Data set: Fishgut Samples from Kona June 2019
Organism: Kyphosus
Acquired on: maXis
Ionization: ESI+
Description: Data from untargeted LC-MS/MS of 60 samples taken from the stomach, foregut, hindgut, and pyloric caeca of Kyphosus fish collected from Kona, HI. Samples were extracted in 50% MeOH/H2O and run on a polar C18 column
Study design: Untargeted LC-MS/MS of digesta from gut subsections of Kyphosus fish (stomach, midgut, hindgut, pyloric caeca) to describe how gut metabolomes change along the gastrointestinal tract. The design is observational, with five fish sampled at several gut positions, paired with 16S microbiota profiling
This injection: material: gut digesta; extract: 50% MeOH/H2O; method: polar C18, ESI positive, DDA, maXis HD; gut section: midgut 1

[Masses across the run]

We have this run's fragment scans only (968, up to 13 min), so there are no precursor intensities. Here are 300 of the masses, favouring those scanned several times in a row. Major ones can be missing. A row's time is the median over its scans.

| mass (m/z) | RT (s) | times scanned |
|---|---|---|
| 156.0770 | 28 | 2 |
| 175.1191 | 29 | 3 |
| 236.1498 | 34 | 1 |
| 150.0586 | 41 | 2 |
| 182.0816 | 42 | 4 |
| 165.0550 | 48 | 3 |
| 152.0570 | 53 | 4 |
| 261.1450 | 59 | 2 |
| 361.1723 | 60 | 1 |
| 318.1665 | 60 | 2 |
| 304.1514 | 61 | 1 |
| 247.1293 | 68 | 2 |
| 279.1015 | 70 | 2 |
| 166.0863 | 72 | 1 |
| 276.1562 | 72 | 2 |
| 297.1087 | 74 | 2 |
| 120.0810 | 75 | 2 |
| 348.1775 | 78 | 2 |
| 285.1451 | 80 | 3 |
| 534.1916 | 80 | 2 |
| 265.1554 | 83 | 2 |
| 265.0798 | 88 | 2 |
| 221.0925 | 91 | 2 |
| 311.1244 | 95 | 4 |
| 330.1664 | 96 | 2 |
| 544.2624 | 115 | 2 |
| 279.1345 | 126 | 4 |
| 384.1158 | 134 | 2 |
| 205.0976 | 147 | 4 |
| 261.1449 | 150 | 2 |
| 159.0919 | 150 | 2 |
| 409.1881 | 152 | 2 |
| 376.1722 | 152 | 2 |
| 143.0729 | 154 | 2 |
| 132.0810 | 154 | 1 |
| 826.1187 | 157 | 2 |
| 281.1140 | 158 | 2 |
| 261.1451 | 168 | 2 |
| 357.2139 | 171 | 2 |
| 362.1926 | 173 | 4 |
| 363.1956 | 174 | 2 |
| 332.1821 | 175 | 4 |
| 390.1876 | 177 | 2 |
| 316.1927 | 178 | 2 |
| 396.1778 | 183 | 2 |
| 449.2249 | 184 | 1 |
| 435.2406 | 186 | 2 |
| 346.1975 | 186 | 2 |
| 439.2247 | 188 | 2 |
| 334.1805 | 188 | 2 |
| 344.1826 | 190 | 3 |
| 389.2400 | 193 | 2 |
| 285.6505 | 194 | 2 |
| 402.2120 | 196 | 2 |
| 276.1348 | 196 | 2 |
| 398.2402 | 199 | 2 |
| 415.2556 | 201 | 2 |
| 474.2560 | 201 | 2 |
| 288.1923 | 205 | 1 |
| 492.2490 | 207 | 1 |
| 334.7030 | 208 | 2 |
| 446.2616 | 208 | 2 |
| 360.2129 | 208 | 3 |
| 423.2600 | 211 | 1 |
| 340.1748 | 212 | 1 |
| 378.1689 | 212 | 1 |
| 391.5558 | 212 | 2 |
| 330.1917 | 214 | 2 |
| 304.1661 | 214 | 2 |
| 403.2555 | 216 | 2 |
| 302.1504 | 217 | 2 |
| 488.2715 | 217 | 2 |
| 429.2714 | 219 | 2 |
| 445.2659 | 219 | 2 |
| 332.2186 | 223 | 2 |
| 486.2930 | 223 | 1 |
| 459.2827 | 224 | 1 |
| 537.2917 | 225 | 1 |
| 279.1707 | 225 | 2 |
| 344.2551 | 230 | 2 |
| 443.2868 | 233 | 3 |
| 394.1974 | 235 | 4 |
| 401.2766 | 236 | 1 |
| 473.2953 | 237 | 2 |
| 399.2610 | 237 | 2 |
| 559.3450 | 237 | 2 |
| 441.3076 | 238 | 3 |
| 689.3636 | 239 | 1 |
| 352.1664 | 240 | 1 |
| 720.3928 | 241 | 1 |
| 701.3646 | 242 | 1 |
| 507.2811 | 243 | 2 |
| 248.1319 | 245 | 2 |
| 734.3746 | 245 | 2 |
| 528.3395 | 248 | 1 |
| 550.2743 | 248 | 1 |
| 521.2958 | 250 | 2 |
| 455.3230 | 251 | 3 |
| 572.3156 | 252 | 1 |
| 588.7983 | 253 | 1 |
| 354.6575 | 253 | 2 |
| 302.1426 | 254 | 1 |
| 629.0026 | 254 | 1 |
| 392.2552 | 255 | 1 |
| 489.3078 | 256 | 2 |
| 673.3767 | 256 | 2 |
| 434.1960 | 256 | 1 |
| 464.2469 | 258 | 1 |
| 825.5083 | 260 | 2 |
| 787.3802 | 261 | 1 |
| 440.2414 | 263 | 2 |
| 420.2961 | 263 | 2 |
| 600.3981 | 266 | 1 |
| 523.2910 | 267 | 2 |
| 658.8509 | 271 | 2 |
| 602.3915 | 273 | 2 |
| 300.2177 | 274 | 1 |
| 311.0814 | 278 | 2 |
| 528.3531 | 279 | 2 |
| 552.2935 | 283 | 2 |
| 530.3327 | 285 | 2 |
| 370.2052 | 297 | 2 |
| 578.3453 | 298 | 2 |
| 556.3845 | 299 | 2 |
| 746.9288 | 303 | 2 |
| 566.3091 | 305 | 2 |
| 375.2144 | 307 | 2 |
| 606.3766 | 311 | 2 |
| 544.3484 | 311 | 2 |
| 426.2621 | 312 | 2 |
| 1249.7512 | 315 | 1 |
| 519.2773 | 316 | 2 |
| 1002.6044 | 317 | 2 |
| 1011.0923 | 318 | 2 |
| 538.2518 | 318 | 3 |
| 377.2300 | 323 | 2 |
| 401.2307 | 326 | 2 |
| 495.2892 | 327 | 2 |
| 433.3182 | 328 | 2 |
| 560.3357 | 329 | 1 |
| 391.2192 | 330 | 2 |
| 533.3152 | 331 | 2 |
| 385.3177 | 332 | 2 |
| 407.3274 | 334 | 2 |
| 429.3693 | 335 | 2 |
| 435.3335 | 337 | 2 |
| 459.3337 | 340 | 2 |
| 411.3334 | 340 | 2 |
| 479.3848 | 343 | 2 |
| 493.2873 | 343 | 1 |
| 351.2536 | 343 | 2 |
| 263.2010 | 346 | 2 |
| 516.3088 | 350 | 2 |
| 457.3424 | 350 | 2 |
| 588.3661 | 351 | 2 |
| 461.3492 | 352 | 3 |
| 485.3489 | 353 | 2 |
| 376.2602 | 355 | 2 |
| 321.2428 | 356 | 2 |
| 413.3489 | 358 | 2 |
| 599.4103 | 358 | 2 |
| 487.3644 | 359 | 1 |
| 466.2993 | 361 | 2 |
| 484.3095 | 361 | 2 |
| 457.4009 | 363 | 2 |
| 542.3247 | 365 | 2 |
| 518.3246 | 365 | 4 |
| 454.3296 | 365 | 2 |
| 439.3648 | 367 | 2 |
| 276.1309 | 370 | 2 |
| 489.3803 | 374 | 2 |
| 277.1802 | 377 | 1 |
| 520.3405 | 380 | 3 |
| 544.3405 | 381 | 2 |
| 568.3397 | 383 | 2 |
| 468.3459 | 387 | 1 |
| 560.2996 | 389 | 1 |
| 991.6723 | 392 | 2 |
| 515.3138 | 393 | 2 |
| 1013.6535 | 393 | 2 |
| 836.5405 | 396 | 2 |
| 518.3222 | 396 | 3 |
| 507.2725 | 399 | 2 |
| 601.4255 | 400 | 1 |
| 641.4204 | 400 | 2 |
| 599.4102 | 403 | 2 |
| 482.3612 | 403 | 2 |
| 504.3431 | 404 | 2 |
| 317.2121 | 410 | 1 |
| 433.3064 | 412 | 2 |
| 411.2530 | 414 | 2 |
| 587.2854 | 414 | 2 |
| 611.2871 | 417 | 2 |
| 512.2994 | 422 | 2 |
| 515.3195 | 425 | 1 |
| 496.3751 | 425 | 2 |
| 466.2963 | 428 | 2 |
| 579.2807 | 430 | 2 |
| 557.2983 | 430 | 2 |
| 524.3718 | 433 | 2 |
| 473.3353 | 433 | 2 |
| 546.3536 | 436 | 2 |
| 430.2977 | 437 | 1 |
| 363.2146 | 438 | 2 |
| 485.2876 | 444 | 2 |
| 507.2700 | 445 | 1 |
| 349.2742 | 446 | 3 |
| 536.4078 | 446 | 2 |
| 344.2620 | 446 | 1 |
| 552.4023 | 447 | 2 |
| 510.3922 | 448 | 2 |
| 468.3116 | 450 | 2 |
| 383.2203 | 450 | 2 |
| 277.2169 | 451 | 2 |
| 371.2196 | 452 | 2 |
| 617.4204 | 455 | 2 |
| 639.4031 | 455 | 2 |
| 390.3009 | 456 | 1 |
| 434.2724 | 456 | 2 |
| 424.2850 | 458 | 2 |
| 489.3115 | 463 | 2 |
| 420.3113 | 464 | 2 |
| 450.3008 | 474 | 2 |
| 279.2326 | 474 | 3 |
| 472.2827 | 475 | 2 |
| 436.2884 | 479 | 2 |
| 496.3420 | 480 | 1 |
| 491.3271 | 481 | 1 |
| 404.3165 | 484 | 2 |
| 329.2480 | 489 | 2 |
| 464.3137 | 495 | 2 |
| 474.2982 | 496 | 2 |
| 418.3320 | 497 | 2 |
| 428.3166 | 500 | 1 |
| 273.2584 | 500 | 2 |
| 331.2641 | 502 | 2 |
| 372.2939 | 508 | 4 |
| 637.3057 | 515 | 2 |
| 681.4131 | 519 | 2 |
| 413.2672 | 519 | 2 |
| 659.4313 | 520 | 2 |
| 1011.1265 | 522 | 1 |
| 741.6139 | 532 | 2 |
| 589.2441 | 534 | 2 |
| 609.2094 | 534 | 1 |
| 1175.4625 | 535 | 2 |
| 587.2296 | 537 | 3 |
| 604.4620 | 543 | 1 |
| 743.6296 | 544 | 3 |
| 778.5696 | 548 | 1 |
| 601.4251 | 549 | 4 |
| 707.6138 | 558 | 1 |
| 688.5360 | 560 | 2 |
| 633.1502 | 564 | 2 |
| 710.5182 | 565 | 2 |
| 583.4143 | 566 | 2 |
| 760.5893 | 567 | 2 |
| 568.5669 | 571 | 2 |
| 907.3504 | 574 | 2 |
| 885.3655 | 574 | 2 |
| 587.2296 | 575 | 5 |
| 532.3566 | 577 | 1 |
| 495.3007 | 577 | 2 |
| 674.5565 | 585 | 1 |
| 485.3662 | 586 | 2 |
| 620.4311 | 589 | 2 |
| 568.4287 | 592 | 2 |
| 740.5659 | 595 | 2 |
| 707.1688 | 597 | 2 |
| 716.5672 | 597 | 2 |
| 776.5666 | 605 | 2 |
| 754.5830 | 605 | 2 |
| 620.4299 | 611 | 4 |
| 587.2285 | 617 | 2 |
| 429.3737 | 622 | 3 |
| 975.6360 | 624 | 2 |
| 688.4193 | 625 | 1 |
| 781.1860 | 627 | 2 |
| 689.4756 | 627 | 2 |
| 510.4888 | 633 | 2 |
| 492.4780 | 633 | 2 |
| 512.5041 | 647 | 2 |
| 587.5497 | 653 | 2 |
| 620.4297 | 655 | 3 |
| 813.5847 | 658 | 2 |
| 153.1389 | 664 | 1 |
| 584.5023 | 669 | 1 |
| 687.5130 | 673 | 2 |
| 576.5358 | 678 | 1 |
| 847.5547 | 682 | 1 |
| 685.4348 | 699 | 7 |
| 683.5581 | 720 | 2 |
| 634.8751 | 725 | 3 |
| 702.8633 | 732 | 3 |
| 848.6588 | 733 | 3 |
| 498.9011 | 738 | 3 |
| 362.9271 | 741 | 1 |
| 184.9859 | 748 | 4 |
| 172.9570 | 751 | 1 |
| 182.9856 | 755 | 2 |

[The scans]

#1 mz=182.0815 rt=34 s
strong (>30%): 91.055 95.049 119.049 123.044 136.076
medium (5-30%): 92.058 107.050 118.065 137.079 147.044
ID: Putatively Tyrosine (C9H11NO3, [M+H]+): C(c1ccc(O)cc1)C(N)C(=O)O Isomers are not excluded. (Organic acids and derivatives / Carboxylic acids and derivatives).
Peak assignments:
- 91.055: C7H7+ benzyl/tropylium
- 95.049: C6H7O+ (piece *c1ccc(O)cc1)
- 107.050: C7H7O+ hydroxybenzyl
- 118.065: C8H8N+ (CH2O2 + H2O lost)
- 119.049: C8H7O+ (CH5NO2 lost)
- 123.044: C7H7O2+ (C2H5NO lost)
- 136.076: C8H10NO+ tyrosine immonium
- 147.044: C9H7O2+ (H2O + NH3 lost)

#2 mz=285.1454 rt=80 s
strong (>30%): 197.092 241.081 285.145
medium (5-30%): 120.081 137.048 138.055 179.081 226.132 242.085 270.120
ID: Palythene, CC=CNC1=C(OC)C(=NCC(=O)O)CC(O)(CO)C1; C13H20N2O5, [M+H]+. No standard was run. Confidence 0.90. Class: Carboxylic acids and derivatives. A better scan would help confirm this.
Ranked candidates for C13H20N2O5 [M+H]+:
- Palythene, CC=CNC1=C(OC)C(=NCC(=O)O)CC(O)(CO)C1 0.90
- not listed 0.10
Peak assignments:
- 120.081: C8H10N+
- 137.048: C7H7NO2+•
- 138.055: C7H8NO2+
- 197.092: C9H13N2O3+ (C4H8O2 lost)
- 226.132: C11H18N2O3+•
- 270.120: C12H18N2O5+•
- 285.145: C13H21N2O5+ precursor

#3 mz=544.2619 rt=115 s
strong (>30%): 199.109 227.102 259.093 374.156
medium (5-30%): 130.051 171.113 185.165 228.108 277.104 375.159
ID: [M+H]+ of C23H37N5O10; a weak lead is CC(NC(=O)C(N)C(C)C)C(=O)N1CCCC1C(=O)NC(CCC(=O)O)C(=O)NC(CCC(=O)O)C(=O)O or something close to it. Confidence 0.61. Class: Polypeptides.
Peak assignments:
- 171.113: C8H15N2O2+
- 185.165: C10H21N2O+
- 227.102: C10H15N2O4+
- 259.093: C10H15N2O6+
- 277.104: C10H17N2O7+
- 374.156: C15H24N3O8+

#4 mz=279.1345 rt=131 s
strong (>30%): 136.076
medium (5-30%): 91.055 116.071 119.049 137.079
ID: C14H18N2O4, seen as [M+H]+. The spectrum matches tyrosyl-proline, NC(Cc1ccc(O)cc1)C(=O)N1CCCC1C(=O)O (MSI level 2). (Organic acids and derivatives / Carboxylic acids and derivatives).
Peak assignments:
- 91.055: C7H7+ benzyl/tropylium
- 116.071: C5H10NO2+ (piece *N1CCCC1C(=O)O)
- 119.049: C8H7O+
- 136.076: C8H10NO+ tyrosine immonium

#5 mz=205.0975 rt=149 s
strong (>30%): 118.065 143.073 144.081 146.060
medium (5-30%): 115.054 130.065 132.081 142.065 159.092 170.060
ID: C11H12N2O2, seen as [M+H]+. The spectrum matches Tryptophan, [nH]1cc(CC(N)C(=O)O)c2ccccc12 (MSI level 2). Compound class: Indoles and derivatives.
Peak assignments:
- 115.054: C9H7+ (C2H6N2O2 lost)
- 118.065: C8H8N+ (piece *c1c[nH]c2ccccc12)
- 130.065: C9H8N+ indolylmethyl (quinolinium)
- 132.081: C9H10N+ (piece *Cc1c[nH]c2ccccc12)
- 142.065: C10H8N+ (CH5NO2 lost)
- 143.073: C10H9N+•
- 144.081: C10H10N+ (CH3NO2 lost)
- 146.060: C9H8NO+ (C2H5NO lost)
- 159.092: C10H11N2+ tryptophan immonium
- 170.060: C11H8NO+ (H2O + NH3 lost)

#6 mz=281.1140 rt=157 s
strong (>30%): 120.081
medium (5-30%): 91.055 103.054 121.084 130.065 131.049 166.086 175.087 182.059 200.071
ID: [M+H]+ of Asp-Phe (C13H16N2O5); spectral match. NC(CC(=O)O)C(=O)NC(Cc1ccccc1)C(=O)O. Class: Organic acids and derivatives / Carboxylic acids and derivatives.
Peak assignments:
- 91.055: C7H7+ benzyl/tropylium
- 103.054: C8H7+
- 120.081: C8H10N+ phenylalanine immonium
- 130.065: C9H8N+
- 131.049: C9H7O+
- 166.086: C9H12NO2+ (piece *NC(Cc1ccccc1)C(=O)O)
- 175.087: C10H11N2O+
- 200.071: C12H10NO2+

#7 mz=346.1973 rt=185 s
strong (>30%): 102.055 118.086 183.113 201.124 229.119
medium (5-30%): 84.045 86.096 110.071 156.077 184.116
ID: [M+H]+ of C15H27N3O6; a weak lead is Glu-Val-Val, CC(C)C(NC(=O)C(NC(=O)C(N)CCC(=O)O)C(C)C)C(=O)O or something close to it. Confidence 0.51.
Ranked candidates for C15H27N3O6 [M+H]+:
- Glu-Val-Val, CC(C)C(NC(=O)C(NC(=O)C(N)CCC(=O)O)C(C)C)C(=O)O 0.37
- not listed 0.63
Peak assignments:
- 84.045: C4H6NO+
- 86.096: C5H12N+
- 102.055: C4H8NO2+
- 110.071: C5H8N3+
- 118.086: C5H12NO2+
- 156.077: C6H10N3O2+
- 183.113: C9H15N2O2+
- 201.124: C9H17N2O3+
- 229.119: C10H17N2O4+

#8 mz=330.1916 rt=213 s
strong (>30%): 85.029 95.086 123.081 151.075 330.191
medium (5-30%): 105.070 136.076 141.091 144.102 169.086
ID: Level 3: CAR 9:2;O2 | C16H27NO6 | [M+H]+.
Peak assignments:
- 85.029: C4H5O2+
- 95.086: C7H11+
- 105.070: C8H9+
- 123.081: C8H11O+
- 136.076: C8H10NO+
- 141.091: C8H13O2+
- 144.102: C7H14NO2+
- 151.075: C9H11O2+
- 169.086: C9H13O3+
- 330.191: C16H28NO6+ precursor

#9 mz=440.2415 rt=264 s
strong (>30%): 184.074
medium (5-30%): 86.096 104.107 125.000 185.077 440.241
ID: [M+H]+ of PC 11:0, C19H38NO8P. Confidence 0.97.
Peak assignments:
- 86.096: C5H12N+
- 104.107: C5H14NO+
- 125.000: C2H6O4P+
- 184.074: C5H15NO4P+
- 440.241: C19H39NO8P+ precursor

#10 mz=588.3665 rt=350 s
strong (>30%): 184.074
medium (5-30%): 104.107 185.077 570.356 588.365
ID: [M+H]+ of PC 22:3, C30H54NO8P. Confidence 0.93.
Peak assignments:
- 104.107: C5H14NO+
- 184.074: C5H15NO4P+
- 570.356: C30H53NO7P+ (H2O lost)
- 588.365: C30H55NO8P+ precursor

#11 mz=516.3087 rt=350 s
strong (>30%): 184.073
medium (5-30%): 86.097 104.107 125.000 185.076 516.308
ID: Lipid: LPC 18:4 (C26H46NO7P, [M+H]+).
Peak assignments:
- 86.097: C5H12N+
- 104.107: C5H14NO+
- 125.000: C2H6O4P+
- 184.073: C5H15NO4P+
- 516.308: C26H47NO7P+ precursor

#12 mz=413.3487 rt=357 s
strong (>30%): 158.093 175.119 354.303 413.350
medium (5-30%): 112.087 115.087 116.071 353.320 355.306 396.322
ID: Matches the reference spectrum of C16:0 N-Acyl Arginine. Formula C22H44N4O3, ion [M+H]+, structure O=C(O)C(CCCN=C(N)N)NC(=O)CCCCCCCCCCCCCCC. Branching and double-bond position are not determined by this spectrum.
Peak assignments:
- 112.087: C5H10N3+
- 115.087: C5H11N2O+
- 116.071: C5H10NO2+
- 158.093: C6H12N3O2+
- 175.119: C6H15N4O2+
- 396.322: C22H42N3O3+ (NH3 lost)
- 413.350: C22H45N4O3+ precursor

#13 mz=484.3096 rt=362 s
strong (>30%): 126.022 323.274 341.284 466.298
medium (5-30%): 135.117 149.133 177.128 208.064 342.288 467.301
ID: Taurolithocholic acid, C26H45NO5S, [M+H]+, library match (level 2). SMILES C12CCC(C(C)CCC(=O)NCCS(=O)(=O)O)C1(C)CCC1C2CCC2CC(O)CCC21C The spectrum does not separate it from CC(CCC(=O)NCCS(=O)(=O)O)C1CCC2C3CCC4CCCCC4(C)C3CC(O)C12C. (Lipids and lipid-like molecules / Steroids and steroid derivatives).
Peak assignments:
- 126.022: C2H8NO3S+
- 135.117: C10H15+
- 149.133: C11H17+
- 177.128: C12H17O+
- 208.064: C7H14NO4S+
- 323.274: C24H35+
- 341.284: C24H37O+
- 466.298: C26H44NO4S+ (H2O lost)

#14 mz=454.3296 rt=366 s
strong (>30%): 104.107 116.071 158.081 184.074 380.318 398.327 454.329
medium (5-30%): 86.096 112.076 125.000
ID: Probably LPC O-14:0, C22H48NO6P, as [M+H]+. Confidence 0.77.
Peak assignments:
- 86.096: C5H12N+
- 104.107: C5H14NO+
- 112.076: C6H10NO+
- 116.071: C5H10NO2+
- 125.000: C2H6O4P+
- 158.081: C7H12NO3+
- 184.074: C5H15NO4P+
- 454.329: C22H49NO6P+ precursor

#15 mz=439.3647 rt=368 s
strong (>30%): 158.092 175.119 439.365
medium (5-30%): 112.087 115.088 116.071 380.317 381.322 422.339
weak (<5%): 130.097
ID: Tentatively the lipid FA 18:1 amide of arginine (C24H46N4O3, [M+H]+). Confidence 0.51.
Peak assignments:
- 112.087: C5H10N3+
- 115.088: C5H11N2O+
- 116.071: C5H10NO2+
- 130.097: C5H12N3O+
- 158.092: C6H12N3O2+
- 175.119: C6H15N4O2+
- 380.317: C23H42NO3+ (CH5N3 lost)
- 422.339: C24H44N3O3+ (NH3 lost)
- 439.365: C24H47N4O3+ precursor

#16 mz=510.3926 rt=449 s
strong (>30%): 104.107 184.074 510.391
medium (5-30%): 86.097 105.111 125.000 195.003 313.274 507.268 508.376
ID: C26H56NO6P, [M+H]+: LPC O-18:0 or an isomer (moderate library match). (ether lysophosphatidylcholine).
Peak assignments:
- 104.107: C5H14NO+
- 125.000: C2H6O4P+
- 184.074: C5H15NO4P+
- 510.391: C26H57NO6P+ precursor

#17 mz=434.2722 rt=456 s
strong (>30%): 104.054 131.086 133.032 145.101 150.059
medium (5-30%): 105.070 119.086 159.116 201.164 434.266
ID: FA 20:5 amide of methionine, C25H39NO3S, [M+H]+ (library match). Belongs to N-acyl amide.
Peak assignments:
- 104.054: C4H10NS+
- 105.070: C8H9+
- 119.086: C9H11+
- 131.086: C10H11+
- 133.032: C5H9O2S+
- 145.101: C11H13+
- 150.059: C5H12NO2S+
- 159.116: C12H15+
- 201.164: C15H21+

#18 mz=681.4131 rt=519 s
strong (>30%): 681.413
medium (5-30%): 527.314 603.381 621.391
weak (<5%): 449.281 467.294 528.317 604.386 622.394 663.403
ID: Likely Fucoxanthin, CC(=O)OC1CC(C)(C)C(=C=CC(C)=CC=CC(C)=CC=CC=C(C)C=CC=C(C)C(=O)CC23OC2(C)CC(O)CC3(C)C)C(C)(O)C1 (C42H58O6, [M+Na]+). Confidence 0.81. Class: Prenol lipids.
Ranked candidates for C42H58O6 [M+Na]+:
- Fucoxanthin, CC(=O)OC1CC(C)(C)C(=C=CC(C)=CC=CC(C)=CC=CC=C(C)C=CC=C(C)C(=O)CC23OC2(C)CC(O)CC3(C)C)C(C)(O)C1 0.81
- CC(=O)OC1CC(C)(C)C2(C=CC(C)=CC=CC(C)=CC=CC=C(C)C=CC=C(C)C(=O)CC34OC3(C)CC(O)CC4(C)C)OC2(C)C1 0.03
- not listed 0.16
Peak assignments:
- 449.281: C31H38NaO+
- 527.314: C33H44NaO4+
- 603.381: C40H52NaO3+ (C2H6O3 lost)
- 621.391: C40H54NaO4+ (C2H4O2 lost)
- 663.403: C42H56NaO5+ (H2O lost)
- 681.413: C42H58NaO6+ precursor

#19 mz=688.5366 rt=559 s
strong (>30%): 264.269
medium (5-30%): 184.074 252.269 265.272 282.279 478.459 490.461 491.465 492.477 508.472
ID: Tentatively the lipid HexCer 32:1;O3 (C38H73NO9, [M+H]+). Confidence 0.68.
Peak assignments:
- 252.269: C17H34N+
- 264.269: C18H34N+
- 282.279: C18H36NO+
- 490.461: C32H60NO2+
- 492.477: C32H62NO2+
- 508.472: C32H62NO3+

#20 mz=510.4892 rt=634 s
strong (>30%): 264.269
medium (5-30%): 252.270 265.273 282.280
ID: The fragments point to ceramide: Cer 18:1;O2/14:0, C32H63NO3, [M+H]+.
Peak assignments:
- 264.269: C18H34N+
- 282.280: C18H36NO+

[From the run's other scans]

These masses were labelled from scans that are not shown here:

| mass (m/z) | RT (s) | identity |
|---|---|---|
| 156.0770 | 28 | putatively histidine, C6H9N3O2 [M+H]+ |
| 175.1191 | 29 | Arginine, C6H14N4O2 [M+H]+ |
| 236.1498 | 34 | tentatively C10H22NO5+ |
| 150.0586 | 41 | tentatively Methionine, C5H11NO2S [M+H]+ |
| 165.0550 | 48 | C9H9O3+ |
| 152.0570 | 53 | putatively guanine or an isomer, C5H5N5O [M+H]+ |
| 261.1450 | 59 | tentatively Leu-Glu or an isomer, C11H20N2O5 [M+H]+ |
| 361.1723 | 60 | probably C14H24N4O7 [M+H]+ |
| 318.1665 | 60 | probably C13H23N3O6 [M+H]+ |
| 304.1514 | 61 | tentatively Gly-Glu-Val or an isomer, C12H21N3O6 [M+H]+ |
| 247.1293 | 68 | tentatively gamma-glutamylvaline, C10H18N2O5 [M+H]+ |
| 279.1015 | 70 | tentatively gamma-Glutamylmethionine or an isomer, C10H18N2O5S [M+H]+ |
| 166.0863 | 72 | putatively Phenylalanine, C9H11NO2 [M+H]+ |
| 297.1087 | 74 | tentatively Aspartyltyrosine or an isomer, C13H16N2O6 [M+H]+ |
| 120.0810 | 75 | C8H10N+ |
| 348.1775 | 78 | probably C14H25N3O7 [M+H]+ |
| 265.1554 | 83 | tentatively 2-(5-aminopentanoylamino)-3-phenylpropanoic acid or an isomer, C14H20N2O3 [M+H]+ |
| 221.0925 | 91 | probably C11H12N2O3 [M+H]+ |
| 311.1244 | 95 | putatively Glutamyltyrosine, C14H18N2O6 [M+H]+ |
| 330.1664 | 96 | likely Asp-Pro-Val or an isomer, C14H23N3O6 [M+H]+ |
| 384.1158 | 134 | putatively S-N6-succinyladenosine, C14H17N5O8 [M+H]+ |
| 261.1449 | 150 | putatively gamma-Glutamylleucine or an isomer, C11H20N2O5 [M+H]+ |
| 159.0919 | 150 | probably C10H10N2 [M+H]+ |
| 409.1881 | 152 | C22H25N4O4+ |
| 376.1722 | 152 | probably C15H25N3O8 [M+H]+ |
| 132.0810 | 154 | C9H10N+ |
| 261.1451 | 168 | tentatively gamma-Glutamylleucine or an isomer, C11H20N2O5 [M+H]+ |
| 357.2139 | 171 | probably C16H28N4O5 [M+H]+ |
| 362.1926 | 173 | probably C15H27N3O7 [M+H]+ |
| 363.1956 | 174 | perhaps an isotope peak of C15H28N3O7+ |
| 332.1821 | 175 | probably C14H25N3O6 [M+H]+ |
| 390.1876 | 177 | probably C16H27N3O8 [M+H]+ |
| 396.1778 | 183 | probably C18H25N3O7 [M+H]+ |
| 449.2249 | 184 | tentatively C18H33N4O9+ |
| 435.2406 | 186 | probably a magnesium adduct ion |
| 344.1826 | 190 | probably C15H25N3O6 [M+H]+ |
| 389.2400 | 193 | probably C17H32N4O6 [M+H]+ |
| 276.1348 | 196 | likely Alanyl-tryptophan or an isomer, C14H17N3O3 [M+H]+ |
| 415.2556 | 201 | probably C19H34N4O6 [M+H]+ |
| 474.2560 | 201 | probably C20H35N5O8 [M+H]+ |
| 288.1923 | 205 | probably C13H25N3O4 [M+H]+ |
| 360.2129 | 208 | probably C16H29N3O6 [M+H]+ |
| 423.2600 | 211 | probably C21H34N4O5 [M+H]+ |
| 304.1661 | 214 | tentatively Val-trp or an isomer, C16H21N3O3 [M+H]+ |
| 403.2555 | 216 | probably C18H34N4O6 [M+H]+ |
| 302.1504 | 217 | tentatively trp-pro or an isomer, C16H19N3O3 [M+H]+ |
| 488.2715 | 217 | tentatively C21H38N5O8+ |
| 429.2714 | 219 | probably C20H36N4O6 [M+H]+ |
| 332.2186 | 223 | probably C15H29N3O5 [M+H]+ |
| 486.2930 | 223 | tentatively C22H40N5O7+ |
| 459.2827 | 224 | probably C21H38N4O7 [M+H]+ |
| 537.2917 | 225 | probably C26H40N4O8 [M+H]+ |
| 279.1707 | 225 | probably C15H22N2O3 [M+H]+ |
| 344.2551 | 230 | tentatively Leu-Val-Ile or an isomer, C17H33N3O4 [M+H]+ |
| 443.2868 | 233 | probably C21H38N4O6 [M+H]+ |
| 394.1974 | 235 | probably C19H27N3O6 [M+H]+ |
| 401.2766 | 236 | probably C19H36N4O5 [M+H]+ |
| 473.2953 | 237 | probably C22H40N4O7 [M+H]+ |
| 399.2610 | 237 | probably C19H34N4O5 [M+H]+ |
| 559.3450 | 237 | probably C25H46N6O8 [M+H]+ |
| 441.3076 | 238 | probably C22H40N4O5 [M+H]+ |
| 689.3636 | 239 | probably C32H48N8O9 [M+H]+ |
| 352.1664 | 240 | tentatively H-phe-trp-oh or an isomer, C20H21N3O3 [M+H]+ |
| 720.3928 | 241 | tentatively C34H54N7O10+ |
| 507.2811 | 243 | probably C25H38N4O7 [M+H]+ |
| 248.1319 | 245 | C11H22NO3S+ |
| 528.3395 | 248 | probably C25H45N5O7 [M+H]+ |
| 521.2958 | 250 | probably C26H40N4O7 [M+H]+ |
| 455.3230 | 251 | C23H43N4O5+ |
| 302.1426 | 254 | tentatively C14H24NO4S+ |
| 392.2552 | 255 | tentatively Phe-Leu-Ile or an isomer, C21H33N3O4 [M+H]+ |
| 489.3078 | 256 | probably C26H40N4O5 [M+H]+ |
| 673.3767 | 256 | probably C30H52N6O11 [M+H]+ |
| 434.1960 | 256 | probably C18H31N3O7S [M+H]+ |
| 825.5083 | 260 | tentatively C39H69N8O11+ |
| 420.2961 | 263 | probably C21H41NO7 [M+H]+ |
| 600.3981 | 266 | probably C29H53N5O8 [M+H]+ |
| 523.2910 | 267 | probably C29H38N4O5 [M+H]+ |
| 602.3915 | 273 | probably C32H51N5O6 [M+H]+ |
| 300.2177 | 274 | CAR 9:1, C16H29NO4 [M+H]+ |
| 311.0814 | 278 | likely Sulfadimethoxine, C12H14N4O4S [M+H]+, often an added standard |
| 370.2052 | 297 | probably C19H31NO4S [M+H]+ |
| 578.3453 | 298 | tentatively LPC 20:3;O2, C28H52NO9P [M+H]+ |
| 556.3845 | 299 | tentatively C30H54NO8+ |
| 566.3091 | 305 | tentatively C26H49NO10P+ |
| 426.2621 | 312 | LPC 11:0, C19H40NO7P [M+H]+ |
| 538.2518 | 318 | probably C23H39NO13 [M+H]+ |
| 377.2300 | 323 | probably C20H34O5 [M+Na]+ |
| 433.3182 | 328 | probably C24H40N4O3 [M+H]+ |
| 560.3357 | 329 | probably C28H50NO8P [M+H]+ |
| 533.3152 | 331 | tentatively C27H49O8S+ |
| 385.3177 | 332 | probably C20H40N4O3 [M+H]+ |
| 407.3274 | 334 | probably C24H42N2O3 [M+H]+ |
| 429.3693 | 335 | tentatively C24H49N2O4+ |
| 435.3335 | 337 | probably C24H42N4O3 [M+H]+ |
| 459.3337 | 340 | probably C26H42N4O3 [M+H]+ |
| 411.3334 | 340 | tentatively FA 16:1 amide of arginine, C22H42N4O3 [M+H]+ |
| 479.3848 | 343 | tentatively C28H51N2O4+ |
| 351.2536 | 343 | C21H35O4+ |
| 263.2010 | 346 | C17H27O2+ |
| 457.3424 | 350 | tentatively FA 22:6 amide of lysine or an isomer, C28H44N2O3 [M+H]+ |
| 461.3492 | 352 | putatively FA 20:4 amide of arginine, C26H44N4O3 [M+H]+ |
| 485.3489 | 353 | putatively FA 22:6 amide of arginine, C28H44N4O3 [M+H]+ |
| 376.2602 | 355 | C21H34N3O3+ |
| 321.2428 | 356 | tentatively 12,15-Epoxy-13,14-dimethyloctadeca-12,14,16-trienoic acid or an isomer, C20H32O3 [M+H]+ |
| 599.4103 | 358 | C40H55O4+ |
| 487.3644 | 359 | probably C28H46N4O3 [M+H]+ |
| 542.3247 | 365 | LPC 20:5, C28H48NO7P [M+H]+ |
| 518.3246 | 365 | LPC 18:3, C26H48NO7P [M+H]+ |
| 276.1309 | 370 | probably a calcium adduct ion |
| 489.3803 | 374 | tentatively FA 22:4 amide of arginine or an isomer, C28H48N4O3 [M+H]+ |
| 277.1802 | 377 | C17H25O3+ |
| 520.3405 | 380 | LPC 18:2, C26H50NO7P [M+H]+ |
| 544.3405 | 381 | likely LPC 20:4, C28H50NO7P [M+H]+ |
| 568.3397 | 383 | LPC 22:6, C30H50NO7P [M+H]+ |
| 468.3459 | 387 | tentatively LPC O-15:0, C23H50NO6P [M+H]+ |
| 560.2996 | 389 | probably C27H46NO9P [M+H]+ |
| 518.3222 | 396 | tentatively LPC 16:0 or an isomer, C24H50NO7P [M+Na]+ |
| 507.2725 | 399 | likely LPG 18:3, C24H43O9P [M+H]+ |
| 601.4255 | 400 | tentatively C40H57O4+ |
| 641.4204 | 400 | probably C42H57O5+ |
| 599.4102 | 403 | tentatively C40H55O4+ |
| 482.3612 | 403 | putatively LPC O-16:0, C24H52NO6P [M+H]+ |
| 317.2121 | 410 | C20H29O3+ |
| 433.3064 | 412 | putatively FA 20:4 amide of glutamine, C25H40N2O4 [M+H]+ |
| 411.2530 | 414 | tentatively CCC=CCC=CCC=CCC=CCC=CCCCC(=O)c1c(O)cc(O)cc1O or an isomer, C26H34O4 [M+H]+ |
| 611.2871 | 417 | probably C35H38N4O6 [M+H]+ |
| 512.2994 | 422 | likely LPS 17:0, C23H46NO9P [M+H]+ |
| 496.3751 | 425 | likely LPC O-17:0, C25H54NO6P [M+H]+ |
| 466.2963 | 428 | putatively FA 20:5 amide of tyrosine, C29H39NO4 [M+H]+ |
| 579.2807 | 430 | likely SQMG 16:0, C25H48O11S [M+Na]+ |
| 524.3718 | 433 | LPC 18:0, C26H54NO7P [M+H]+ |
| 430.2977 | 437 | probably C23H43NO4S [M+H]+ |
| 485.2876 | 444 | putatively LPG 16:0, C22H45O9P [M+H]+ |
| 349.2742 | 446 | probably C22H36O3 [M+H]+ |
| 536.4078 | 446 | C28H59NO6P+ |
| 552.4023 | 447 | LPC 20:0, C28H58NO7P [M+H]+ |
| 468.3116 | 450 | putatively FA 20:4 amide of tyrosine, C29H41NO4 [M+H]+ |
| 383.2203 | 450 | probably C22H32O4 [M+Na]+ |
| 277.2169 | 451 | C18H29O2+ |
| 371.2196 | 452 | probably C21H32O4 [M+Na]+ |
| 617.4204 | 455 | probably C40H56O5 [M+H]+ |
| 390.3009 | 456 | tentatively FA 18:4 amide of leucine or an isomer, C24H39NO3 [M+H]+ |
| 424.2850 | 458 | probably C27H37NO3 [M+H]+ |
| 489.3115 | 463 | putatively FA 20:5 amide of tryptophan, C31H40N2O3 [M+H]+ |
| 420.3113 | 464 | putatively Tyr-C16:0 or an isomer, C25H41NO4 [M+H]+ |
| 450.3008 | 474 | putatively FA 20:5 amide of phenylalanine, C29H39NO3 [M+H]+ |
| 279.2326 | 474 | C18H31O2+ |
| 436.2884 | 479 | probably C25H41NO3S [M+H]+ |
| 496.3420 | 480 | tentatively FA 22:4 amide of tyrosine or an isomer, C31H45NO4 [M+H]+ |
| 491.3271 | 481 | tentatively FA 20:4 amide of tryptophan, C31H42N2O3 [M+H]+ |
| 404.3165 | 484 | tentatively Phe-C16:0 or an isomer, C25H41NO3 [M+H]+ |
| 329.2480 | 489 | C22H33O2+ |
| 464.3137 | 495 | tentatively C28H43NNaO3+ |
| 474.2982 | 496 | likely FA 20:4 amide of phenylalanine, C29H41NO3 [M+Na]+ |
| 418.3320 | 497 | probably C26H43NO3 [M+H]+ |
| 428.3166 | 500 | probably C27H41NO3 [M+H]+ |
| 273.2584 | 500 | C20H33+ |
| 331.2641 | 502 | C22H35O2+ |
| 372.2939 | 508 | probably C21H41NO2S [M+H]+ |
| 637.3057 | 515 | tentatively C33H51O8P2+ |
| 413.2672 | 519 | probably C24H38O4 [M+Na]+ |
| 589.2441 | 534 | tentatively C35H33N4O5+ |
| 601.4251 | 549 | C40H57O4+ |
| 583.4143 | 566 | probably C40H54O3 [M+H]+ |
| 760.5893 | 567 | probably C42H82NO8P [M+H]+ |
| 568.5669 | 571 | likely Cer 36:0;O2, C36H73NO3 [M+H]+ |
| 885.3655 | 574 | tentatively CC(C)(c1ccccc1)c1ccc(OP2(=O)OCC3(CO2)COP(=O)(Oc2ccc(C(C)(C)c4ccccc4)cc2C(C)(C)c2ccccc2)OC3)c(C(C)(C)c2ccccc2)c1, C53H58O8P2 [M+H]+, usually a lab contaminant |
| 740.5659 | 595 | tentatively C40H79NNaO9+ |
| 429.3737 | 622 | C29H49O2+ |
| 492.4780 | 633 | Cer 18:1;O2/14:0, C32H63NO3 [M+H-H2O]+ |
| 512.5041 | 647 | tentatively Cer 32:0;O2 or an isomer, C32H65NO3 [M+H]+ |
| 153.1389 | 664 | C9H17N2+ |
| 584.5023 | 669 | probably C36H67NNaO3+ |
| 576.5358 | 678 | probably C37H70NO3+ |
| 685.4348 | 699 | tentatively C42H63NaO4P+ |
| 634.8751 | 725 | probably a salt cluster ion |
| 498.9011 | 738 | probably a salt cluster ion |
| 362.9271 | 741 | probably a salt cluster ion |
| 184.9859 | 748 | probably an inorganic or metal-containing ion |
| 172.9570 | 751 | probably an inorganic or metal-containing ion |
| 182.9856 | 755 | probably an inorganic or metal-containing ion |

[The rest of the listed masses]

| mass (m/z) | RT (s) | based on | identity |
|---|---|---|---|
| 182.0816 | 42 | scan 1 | putatively Tyrosine, C9H11NO3 [M+H]+ |
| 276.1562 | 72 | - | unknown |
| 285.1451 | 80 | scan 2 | likely Palythene, C13H20N2O5 [M+H]+ |
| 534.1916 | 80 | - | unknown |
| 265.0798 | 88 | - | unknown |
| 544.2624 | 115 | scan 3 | tentatively CC(NC(=O)C(N)C(C)C)C(=O)N1CCCC1C(=O)NC(CCC(=O)O)C(=O)NC(CCC(=O)O)C(=O)O or an isomer, C23H37N5O10 [M+H]+ |
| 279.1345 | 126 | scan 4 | putatively tyrosyl-proline, C14H18N2O4 [M+H]+ |
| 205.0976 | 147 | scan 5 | putatively Tryptophan, C11H12N2O2 [M+H]+ |
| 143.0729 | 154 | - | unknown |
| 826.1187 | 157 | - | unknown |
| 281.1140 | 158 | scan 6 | putatively Asp-Phe, C13H16N2O5 [M+H]+ |
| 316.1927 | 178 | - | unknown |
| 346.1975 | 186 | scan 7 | tentatively Glu-Val-Val or an isomer, C15H27N3O6 [M+H]+ |
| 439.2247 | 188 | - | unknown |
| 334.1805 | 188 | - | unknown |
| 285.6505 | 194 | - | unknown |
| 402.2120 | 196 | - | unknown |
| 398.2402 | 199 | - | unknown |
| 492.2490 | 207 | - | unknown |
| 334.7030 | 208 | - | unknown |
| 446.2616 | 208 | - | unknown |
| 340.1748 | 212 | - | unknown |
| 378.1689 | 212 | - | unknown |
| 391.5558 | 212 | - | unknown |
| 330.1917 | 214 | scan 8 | CAR 9:2;O2, C16H27NO6 [M+H]+ |
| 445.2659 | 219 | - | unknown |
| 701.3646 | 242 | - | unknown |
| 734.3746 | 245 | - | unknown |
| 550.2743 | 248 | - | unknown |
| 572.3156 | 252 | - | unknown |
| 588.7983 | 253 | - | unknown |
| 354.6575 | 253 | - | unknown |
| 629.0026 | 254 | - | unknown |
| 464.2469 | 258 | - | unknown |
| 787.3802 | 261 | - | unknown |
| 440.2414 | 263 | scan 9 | PC 11:0, C19H38NO8P [M+H]+ |
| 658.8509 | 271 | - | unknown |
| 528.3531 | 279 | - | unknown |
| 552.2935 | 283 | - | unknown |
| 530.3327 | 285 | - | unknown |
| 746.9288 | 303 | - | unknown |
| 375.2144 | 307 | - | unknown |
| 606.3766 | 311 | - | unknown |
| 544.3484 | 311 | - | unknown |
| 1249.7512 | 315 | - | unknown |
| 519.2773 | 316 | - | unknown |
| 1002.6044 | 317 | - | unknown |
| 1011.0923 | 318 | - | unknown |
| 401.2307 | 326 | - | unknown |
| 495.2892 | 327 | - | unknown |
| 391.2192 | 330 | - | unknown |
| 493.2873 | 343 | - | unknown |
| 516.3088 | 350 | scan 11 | LPC 18:4, C26H46NO7P [M+H]+ |
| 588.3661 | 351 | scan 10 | PC 22:3, C30H54NO8P [M+H]+ |
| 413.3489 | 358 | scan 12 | putatively C16:0 N-Acyl Arginine or an isomer, C22H44N4O3 [M+H]+ |
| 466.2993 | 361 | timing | probably [M+H-H2O]+ of the molecule that gives 484.3095 (putatively Taurolithocholic acid or an isomer) |
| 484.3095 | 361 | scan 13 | putatively Taurolithocholic acid or an isomer, C26H45NO5S [M+H]+ |
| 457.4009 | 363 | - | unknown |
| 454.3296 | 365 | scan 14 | likely LPC O-14:0, C22H48NO6P [M+H]+ |
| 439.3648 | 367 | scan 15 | tentatively FA 18:1 amide of arginine, C24H46N4O3 [M+H]+ |
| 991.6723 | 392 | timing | probably [2M+H]+ of the molecule that gives 518.3222 (tentatively LPC 16:0 or an isomer) |
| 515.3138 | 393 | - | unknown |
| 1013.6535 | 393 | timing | probably [2M+Na]+ of the molecule that gives 518.3222 (tentatively LPC 16:0 or an isomer) |
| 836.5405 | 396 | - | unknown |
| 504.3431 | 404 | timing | probably [M+Na]+ of the molecule that gives 482.3612 (putatively LPC O-16:0) |
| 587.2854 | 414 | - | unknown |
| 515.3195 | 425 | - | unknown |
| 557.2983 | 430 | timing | probably [M+H]+ of the molecule that gives 579.2807 (likely SQMG 16:0) |
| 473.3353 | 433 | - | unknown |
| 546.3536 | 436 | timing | probably [M+Na]+ of the molecule that gives 524.3718 (LPC 18:0) |
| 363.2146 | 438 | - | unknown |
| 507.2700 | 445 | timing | probably [M+Na]+ of the molecule that gives 485.2876 (putatively LPG 16:0) |
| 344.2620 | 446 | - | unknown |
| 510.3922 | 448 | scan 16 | tentatively LPC O-18:0 or an isomer, C26H56NO6P [M+H]+ |
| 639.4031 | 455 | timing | probably [M+Na]+ of the molecule that gives 617.4204 (C40H56O5) |
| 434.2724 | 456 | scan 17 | putatively FA 20:5 amide of methionine, C25H39NO3S [M+H]+ |
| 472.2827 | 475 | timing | probably [M+Na]+ of the molecule that gives 450.3008 (putatively FA 20:5 amide of phenylalanine) |
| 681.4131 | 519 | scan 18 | likely Fucoxanthin, C42H58O6 [M+Na]+ |
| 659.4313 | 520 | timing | probably [M+H]+ of the molecule that gives 681.4131 (likely Fucoxanthin) |
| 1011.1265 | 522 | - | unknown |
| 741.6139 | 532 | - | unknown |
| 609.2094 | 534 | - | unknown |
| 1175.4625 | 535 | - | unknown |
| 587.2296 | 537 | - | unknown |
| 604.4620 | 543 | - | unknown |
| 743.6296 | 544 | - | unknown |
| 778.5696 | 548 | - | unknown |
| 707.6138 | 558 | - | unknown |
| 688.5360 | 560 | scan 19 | tentatively HexCer 32:1;O3, C38H73NO9 [M+H]+ |
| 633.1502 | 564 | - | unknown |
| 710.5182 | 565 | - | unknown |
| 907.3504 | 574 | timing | probably [M+Na]+ of the molecule that gives 885.3655 (C53H58O8P2), usually a lab contaminant |
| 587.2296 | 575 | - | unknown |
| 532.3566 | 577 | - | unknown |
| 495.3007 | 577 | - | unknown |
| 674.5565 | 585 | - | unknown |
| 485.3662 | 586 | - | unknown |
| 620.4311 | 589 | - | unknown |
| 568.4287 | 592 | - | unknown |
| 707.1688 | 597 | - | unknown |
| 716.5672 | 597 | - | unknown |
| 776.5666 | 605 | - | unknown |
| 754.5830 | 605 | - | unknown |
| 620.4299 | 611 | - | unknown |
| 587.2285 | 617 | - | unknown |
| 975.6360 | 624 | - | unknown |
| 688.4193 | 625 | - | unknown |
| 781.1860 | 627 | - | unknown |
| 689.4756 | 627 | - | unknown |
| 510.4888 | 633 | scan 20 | Cer 18:1;O2/14:0, C32H63NO3 [M+H]+ |
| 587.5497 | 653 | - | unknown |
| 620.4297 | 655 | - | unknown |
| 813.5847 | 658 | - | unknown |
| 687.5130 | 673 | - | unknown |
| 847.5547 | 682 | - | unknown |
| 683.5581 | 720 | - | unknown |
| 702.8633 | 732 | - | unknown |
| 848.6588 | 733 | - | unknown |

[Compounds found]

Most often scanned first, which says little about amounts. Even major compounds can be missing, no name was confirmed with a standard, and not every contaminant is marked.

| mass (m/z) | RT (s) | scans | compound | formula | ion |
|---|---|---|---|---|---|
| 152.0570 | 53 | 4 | putatively guanine or an isomer | C5H5N5O | [M+H]+ |
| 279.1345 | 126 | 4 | putatively tyrosyl-proline | C14H18N2O4 | [M+H]+ |
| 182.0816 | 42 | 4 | putatively Tyrosine | C9H11NO3 | [M+H]+ |
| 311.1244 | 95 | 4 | putatively Glutamyltyrosine | C14H18N2O6 | [M+H]+ |
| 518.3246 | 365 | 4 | LPC 18:3 | C26H48NO7P | [M+H]+ |
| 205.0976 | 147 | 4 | putatively Tryptophan | C11H12N2O2 | [M+H]+ |
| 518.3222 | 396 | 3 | tentatively LPC 16:0 or an isomer | C24H50NO7P | [M+Na]+ |
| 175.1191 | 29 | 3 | Arginine | C6H14N4O2 | [M+H]+ |
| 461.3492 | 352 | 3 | putatively FA 20:4 amide of arginine | C26H44N4O3 | [M+H]+ |
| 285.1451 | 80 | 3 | likely Palythene | C13H20N2O5 | [M+H]+ |
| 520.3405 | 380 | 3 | LPC 18:2 | C26H50NO7P | [M+H]+ |
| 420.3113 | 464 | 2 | putatively Tyr-C16:0 or an isomer | C25H41NO4 | [M+H]+ |
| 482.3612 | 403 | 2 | putatively LPC O-16:0 | C24H52NO6P | [M+H]+ |
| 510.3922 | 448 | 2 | tentatively LPC O-18:0 or an isomer | C26H56NO6P | [M+H]+ |
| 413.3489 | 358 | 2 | putatively C16:0 N-Acyl Arginine or an isomer | C22H44N4O3 | [M+H]+ |
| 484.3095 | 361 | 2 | putatively Taurolithocholic acid or an isomer | C26H45NO5S | [M+H]+ |
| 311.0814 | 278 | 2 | likely Sulfadimethoxine, often an added standard | C12H14N4O4S | [M+H]+ |
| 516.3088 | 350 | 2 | LPC 18:4 | C26H46NO7P | [M+H]+ |
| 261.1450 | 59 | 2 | tentatively Leu-Glu or an isomer | C11H20N2O5 | [M+H]+ |
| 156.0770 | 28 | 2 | putatively histidine | C6H9N3O2 | [M+H]+ |
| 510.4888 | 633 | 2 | Cer 18:1;O2/14:0 | C32H63NO3 | [M+H]+ |
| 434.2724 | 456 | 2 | putatively FA 20:5 amide of methionine | C25H39NO3S | [M+H]+ |
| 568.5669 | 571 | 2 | likely Cer 36:0;O2 | C36H73NO3 | [M+H]+ |
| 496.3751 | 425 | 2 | likely LPC O-17:0 | C25H54NO6P | [M+H]+ |
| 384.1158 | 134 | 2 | putatively S-N6-succinyladenosine | C14H17N5O8 | [M+H]+ |
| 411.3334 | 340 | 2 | tentatively FA 16:1 amide of arginine | C22H42N4O3 | [M+H]+ |
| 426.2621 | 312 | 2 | LPC 11:0 | C19H40NO7P | [M+H]+ |
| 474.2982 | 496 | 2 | likely FA 20:4 amide of phenylalanine | C29H41NO3 | [M+Na]+ |
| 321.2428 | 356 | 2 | tentatively 12,15-Epoxy-13,14-dimethyloctadeca-12,14,16-trienoic acid or an isomer | C20H32O3 | [M+H]+ |
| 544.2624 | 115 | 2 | tentatively CC(NC(=O)C(N)C(C)C)C(=O)N1CCCC1C(=O)NC(CCC(=O)O)C(=O)NC(CCC(=O)O)C(=O)O or an isomer | C23H37N5O10 | [M+H]+ |
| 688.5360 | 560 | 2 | tentatively HexCer 32:1;O3 | C38H73NO9 | [M+H]+ |
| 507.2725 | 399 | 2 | likely LPG 18:3 | C24H43O9P | [M+H]+ |
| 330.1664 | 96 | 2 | likely Asp-Pro-Val or an isomer | C14H23N3O6 | [M+H]+ |
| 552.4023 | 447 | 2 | LPC 20:0 | C28H58NO7P | [M+H]+ |
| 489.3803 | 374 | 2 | tentatively FA 22:4 amide of arginine or an isomer | C28H48N4O3 | [M+H]+ |
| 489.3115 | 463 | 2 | putatively FA 20:5 amide of tryptophan | C31H40N2O3 | [M+H]+ |
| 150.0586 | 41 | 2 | tentatively Methionine | C5H11NO2S | [M+H]+ |
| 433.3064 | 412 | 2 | putatively FA 20:4 amide of glutamine | C25H40N2O4 | [M+H]+ |
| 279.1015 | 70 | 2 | tentatively gamma-Glutamylmethionine or an isomer | C10H18N2O5S | [M+H]+ |
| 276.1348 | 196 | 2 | likely Alanyl-tryptophan or an isomer | C14H17N3O3 | [M+H]+ |
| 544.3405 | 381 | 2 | likely LPC 20:4 | C28H50NO7P | [M+H]+ |
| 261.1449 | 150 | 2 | putatively gamma-Glutamylleucine or an isomer | C11H20N2O5 | [M+H]+ |
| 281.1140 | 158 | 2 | putatively Asp-Phe | C13H16N2O5 | [M+H]+ |
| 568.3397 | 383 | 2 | LPC 22:6 | C30H50NO7P | [M+H]+ |
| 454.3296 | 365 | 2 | likely LPC O-14:0 | C22H48NO6P | [M+H]+ |
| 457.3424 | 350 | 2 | tentatively FA 22:6 amide of lysine or an isomer | C28H44N2O3 | [M+H]+ |
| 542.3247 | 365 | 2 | LPC 20:5 | C28H48NO7P | [M+H]+ |
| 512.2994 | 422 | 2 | likely LPS 17:0 | C23H46NO9P | [M+H]+ |
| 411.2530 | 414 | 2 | tentatively CCC=CCC=CCC=CCC=CCC=CCCCC(=O)c1c(O)cc(O)cc1O or an isomer | C26H34O4 | [M+H]+ |
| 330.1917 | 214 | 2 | CAR 9:2;O2 | C16H27NO6 | [M+H]+ |
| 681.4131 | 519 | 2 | likely Fucoxanthin | C42H58O6 | [M+Na]+ |
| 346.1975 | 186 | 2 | tentatively Glu-Val-Val or an isomer | C15H27N3O6 | [M+H]+ |
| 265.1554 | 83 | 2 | tentatively 2-(5-aminopentanoylamino)-3-phenylpropanoic acid or an isomer | C14H20N2O3 | [M+H]+ |
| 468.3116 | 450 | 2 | putatively FA 20:4 amide of tyrosine | C29H41NO4 | [M+H]+ |
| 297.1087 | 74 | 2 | tentatively Aspartyltyrosine or an isomer | C13H16N2O6 | [M+H]+ |
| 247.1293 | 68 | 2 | tentatively gamma-glutamylvaline | C10H18N2O5 | [M+H]+ |
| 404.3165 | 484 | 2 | tentatively Phe-C16:0 or an isomer | C25H41NO3 | [M+H]+ |
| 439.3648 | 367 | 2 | tentatively FA 18:1 amide of arginine | C24H46N4O3 | [M+H]+ |
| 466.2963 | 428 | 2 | putatively FA 20:5 amide of tyrosine | C29H39NO4 | [M+H]+ |
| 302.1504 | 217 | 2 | tentatively trp-pro or an isomer | C16H19N3O3 | [M+H]+ |
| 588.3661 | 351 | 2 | PC 22:3 | C30H54NO8P | [M+H]+ |
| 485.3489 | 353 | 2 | putatively FA 22:6 amide of arginine | C28H44N4O3 | [M+H]+ |
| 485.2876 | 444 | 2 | putatively LPG 16:0 | C22H45O9P | [M+H]+ |
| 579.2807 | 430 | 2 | likely SQMG 16:0 | C25H48O11S | [M+Na]+ |
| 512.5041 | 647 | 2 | tentatively Cer 32:0;O2 or an isomer | C32H65NO3 | [M+H]+ |
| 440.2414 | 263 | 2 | PC 11:0 | C19H38NO8P | [M+H]+ |
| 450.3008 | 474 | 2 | putatively FA 20:5 amide of phenylalanine | C29H39NO3 | [M+H]+ |
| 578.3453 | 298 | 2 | tentatively LPC 20:3;O2 | C28H52NO9P | [M+H]+ |
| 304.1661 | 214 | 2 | tentatively Val-trp or an isomer | C16H21N3O3 | [M+H]+ |
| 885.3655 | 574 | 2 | tentatively CC(C)(c1ccccc1)c1ccc(OP2(=O)OCC3(CO2)COP(=O)(Oc2ccc(C(C)(C)c4ccccc4)cc2C(C)(C)c2ccccc2)OC3)c(C(C)(C)c2ccccc2)c1, usually a lab contaminant | C53H58O8P2 | [M+H]+ |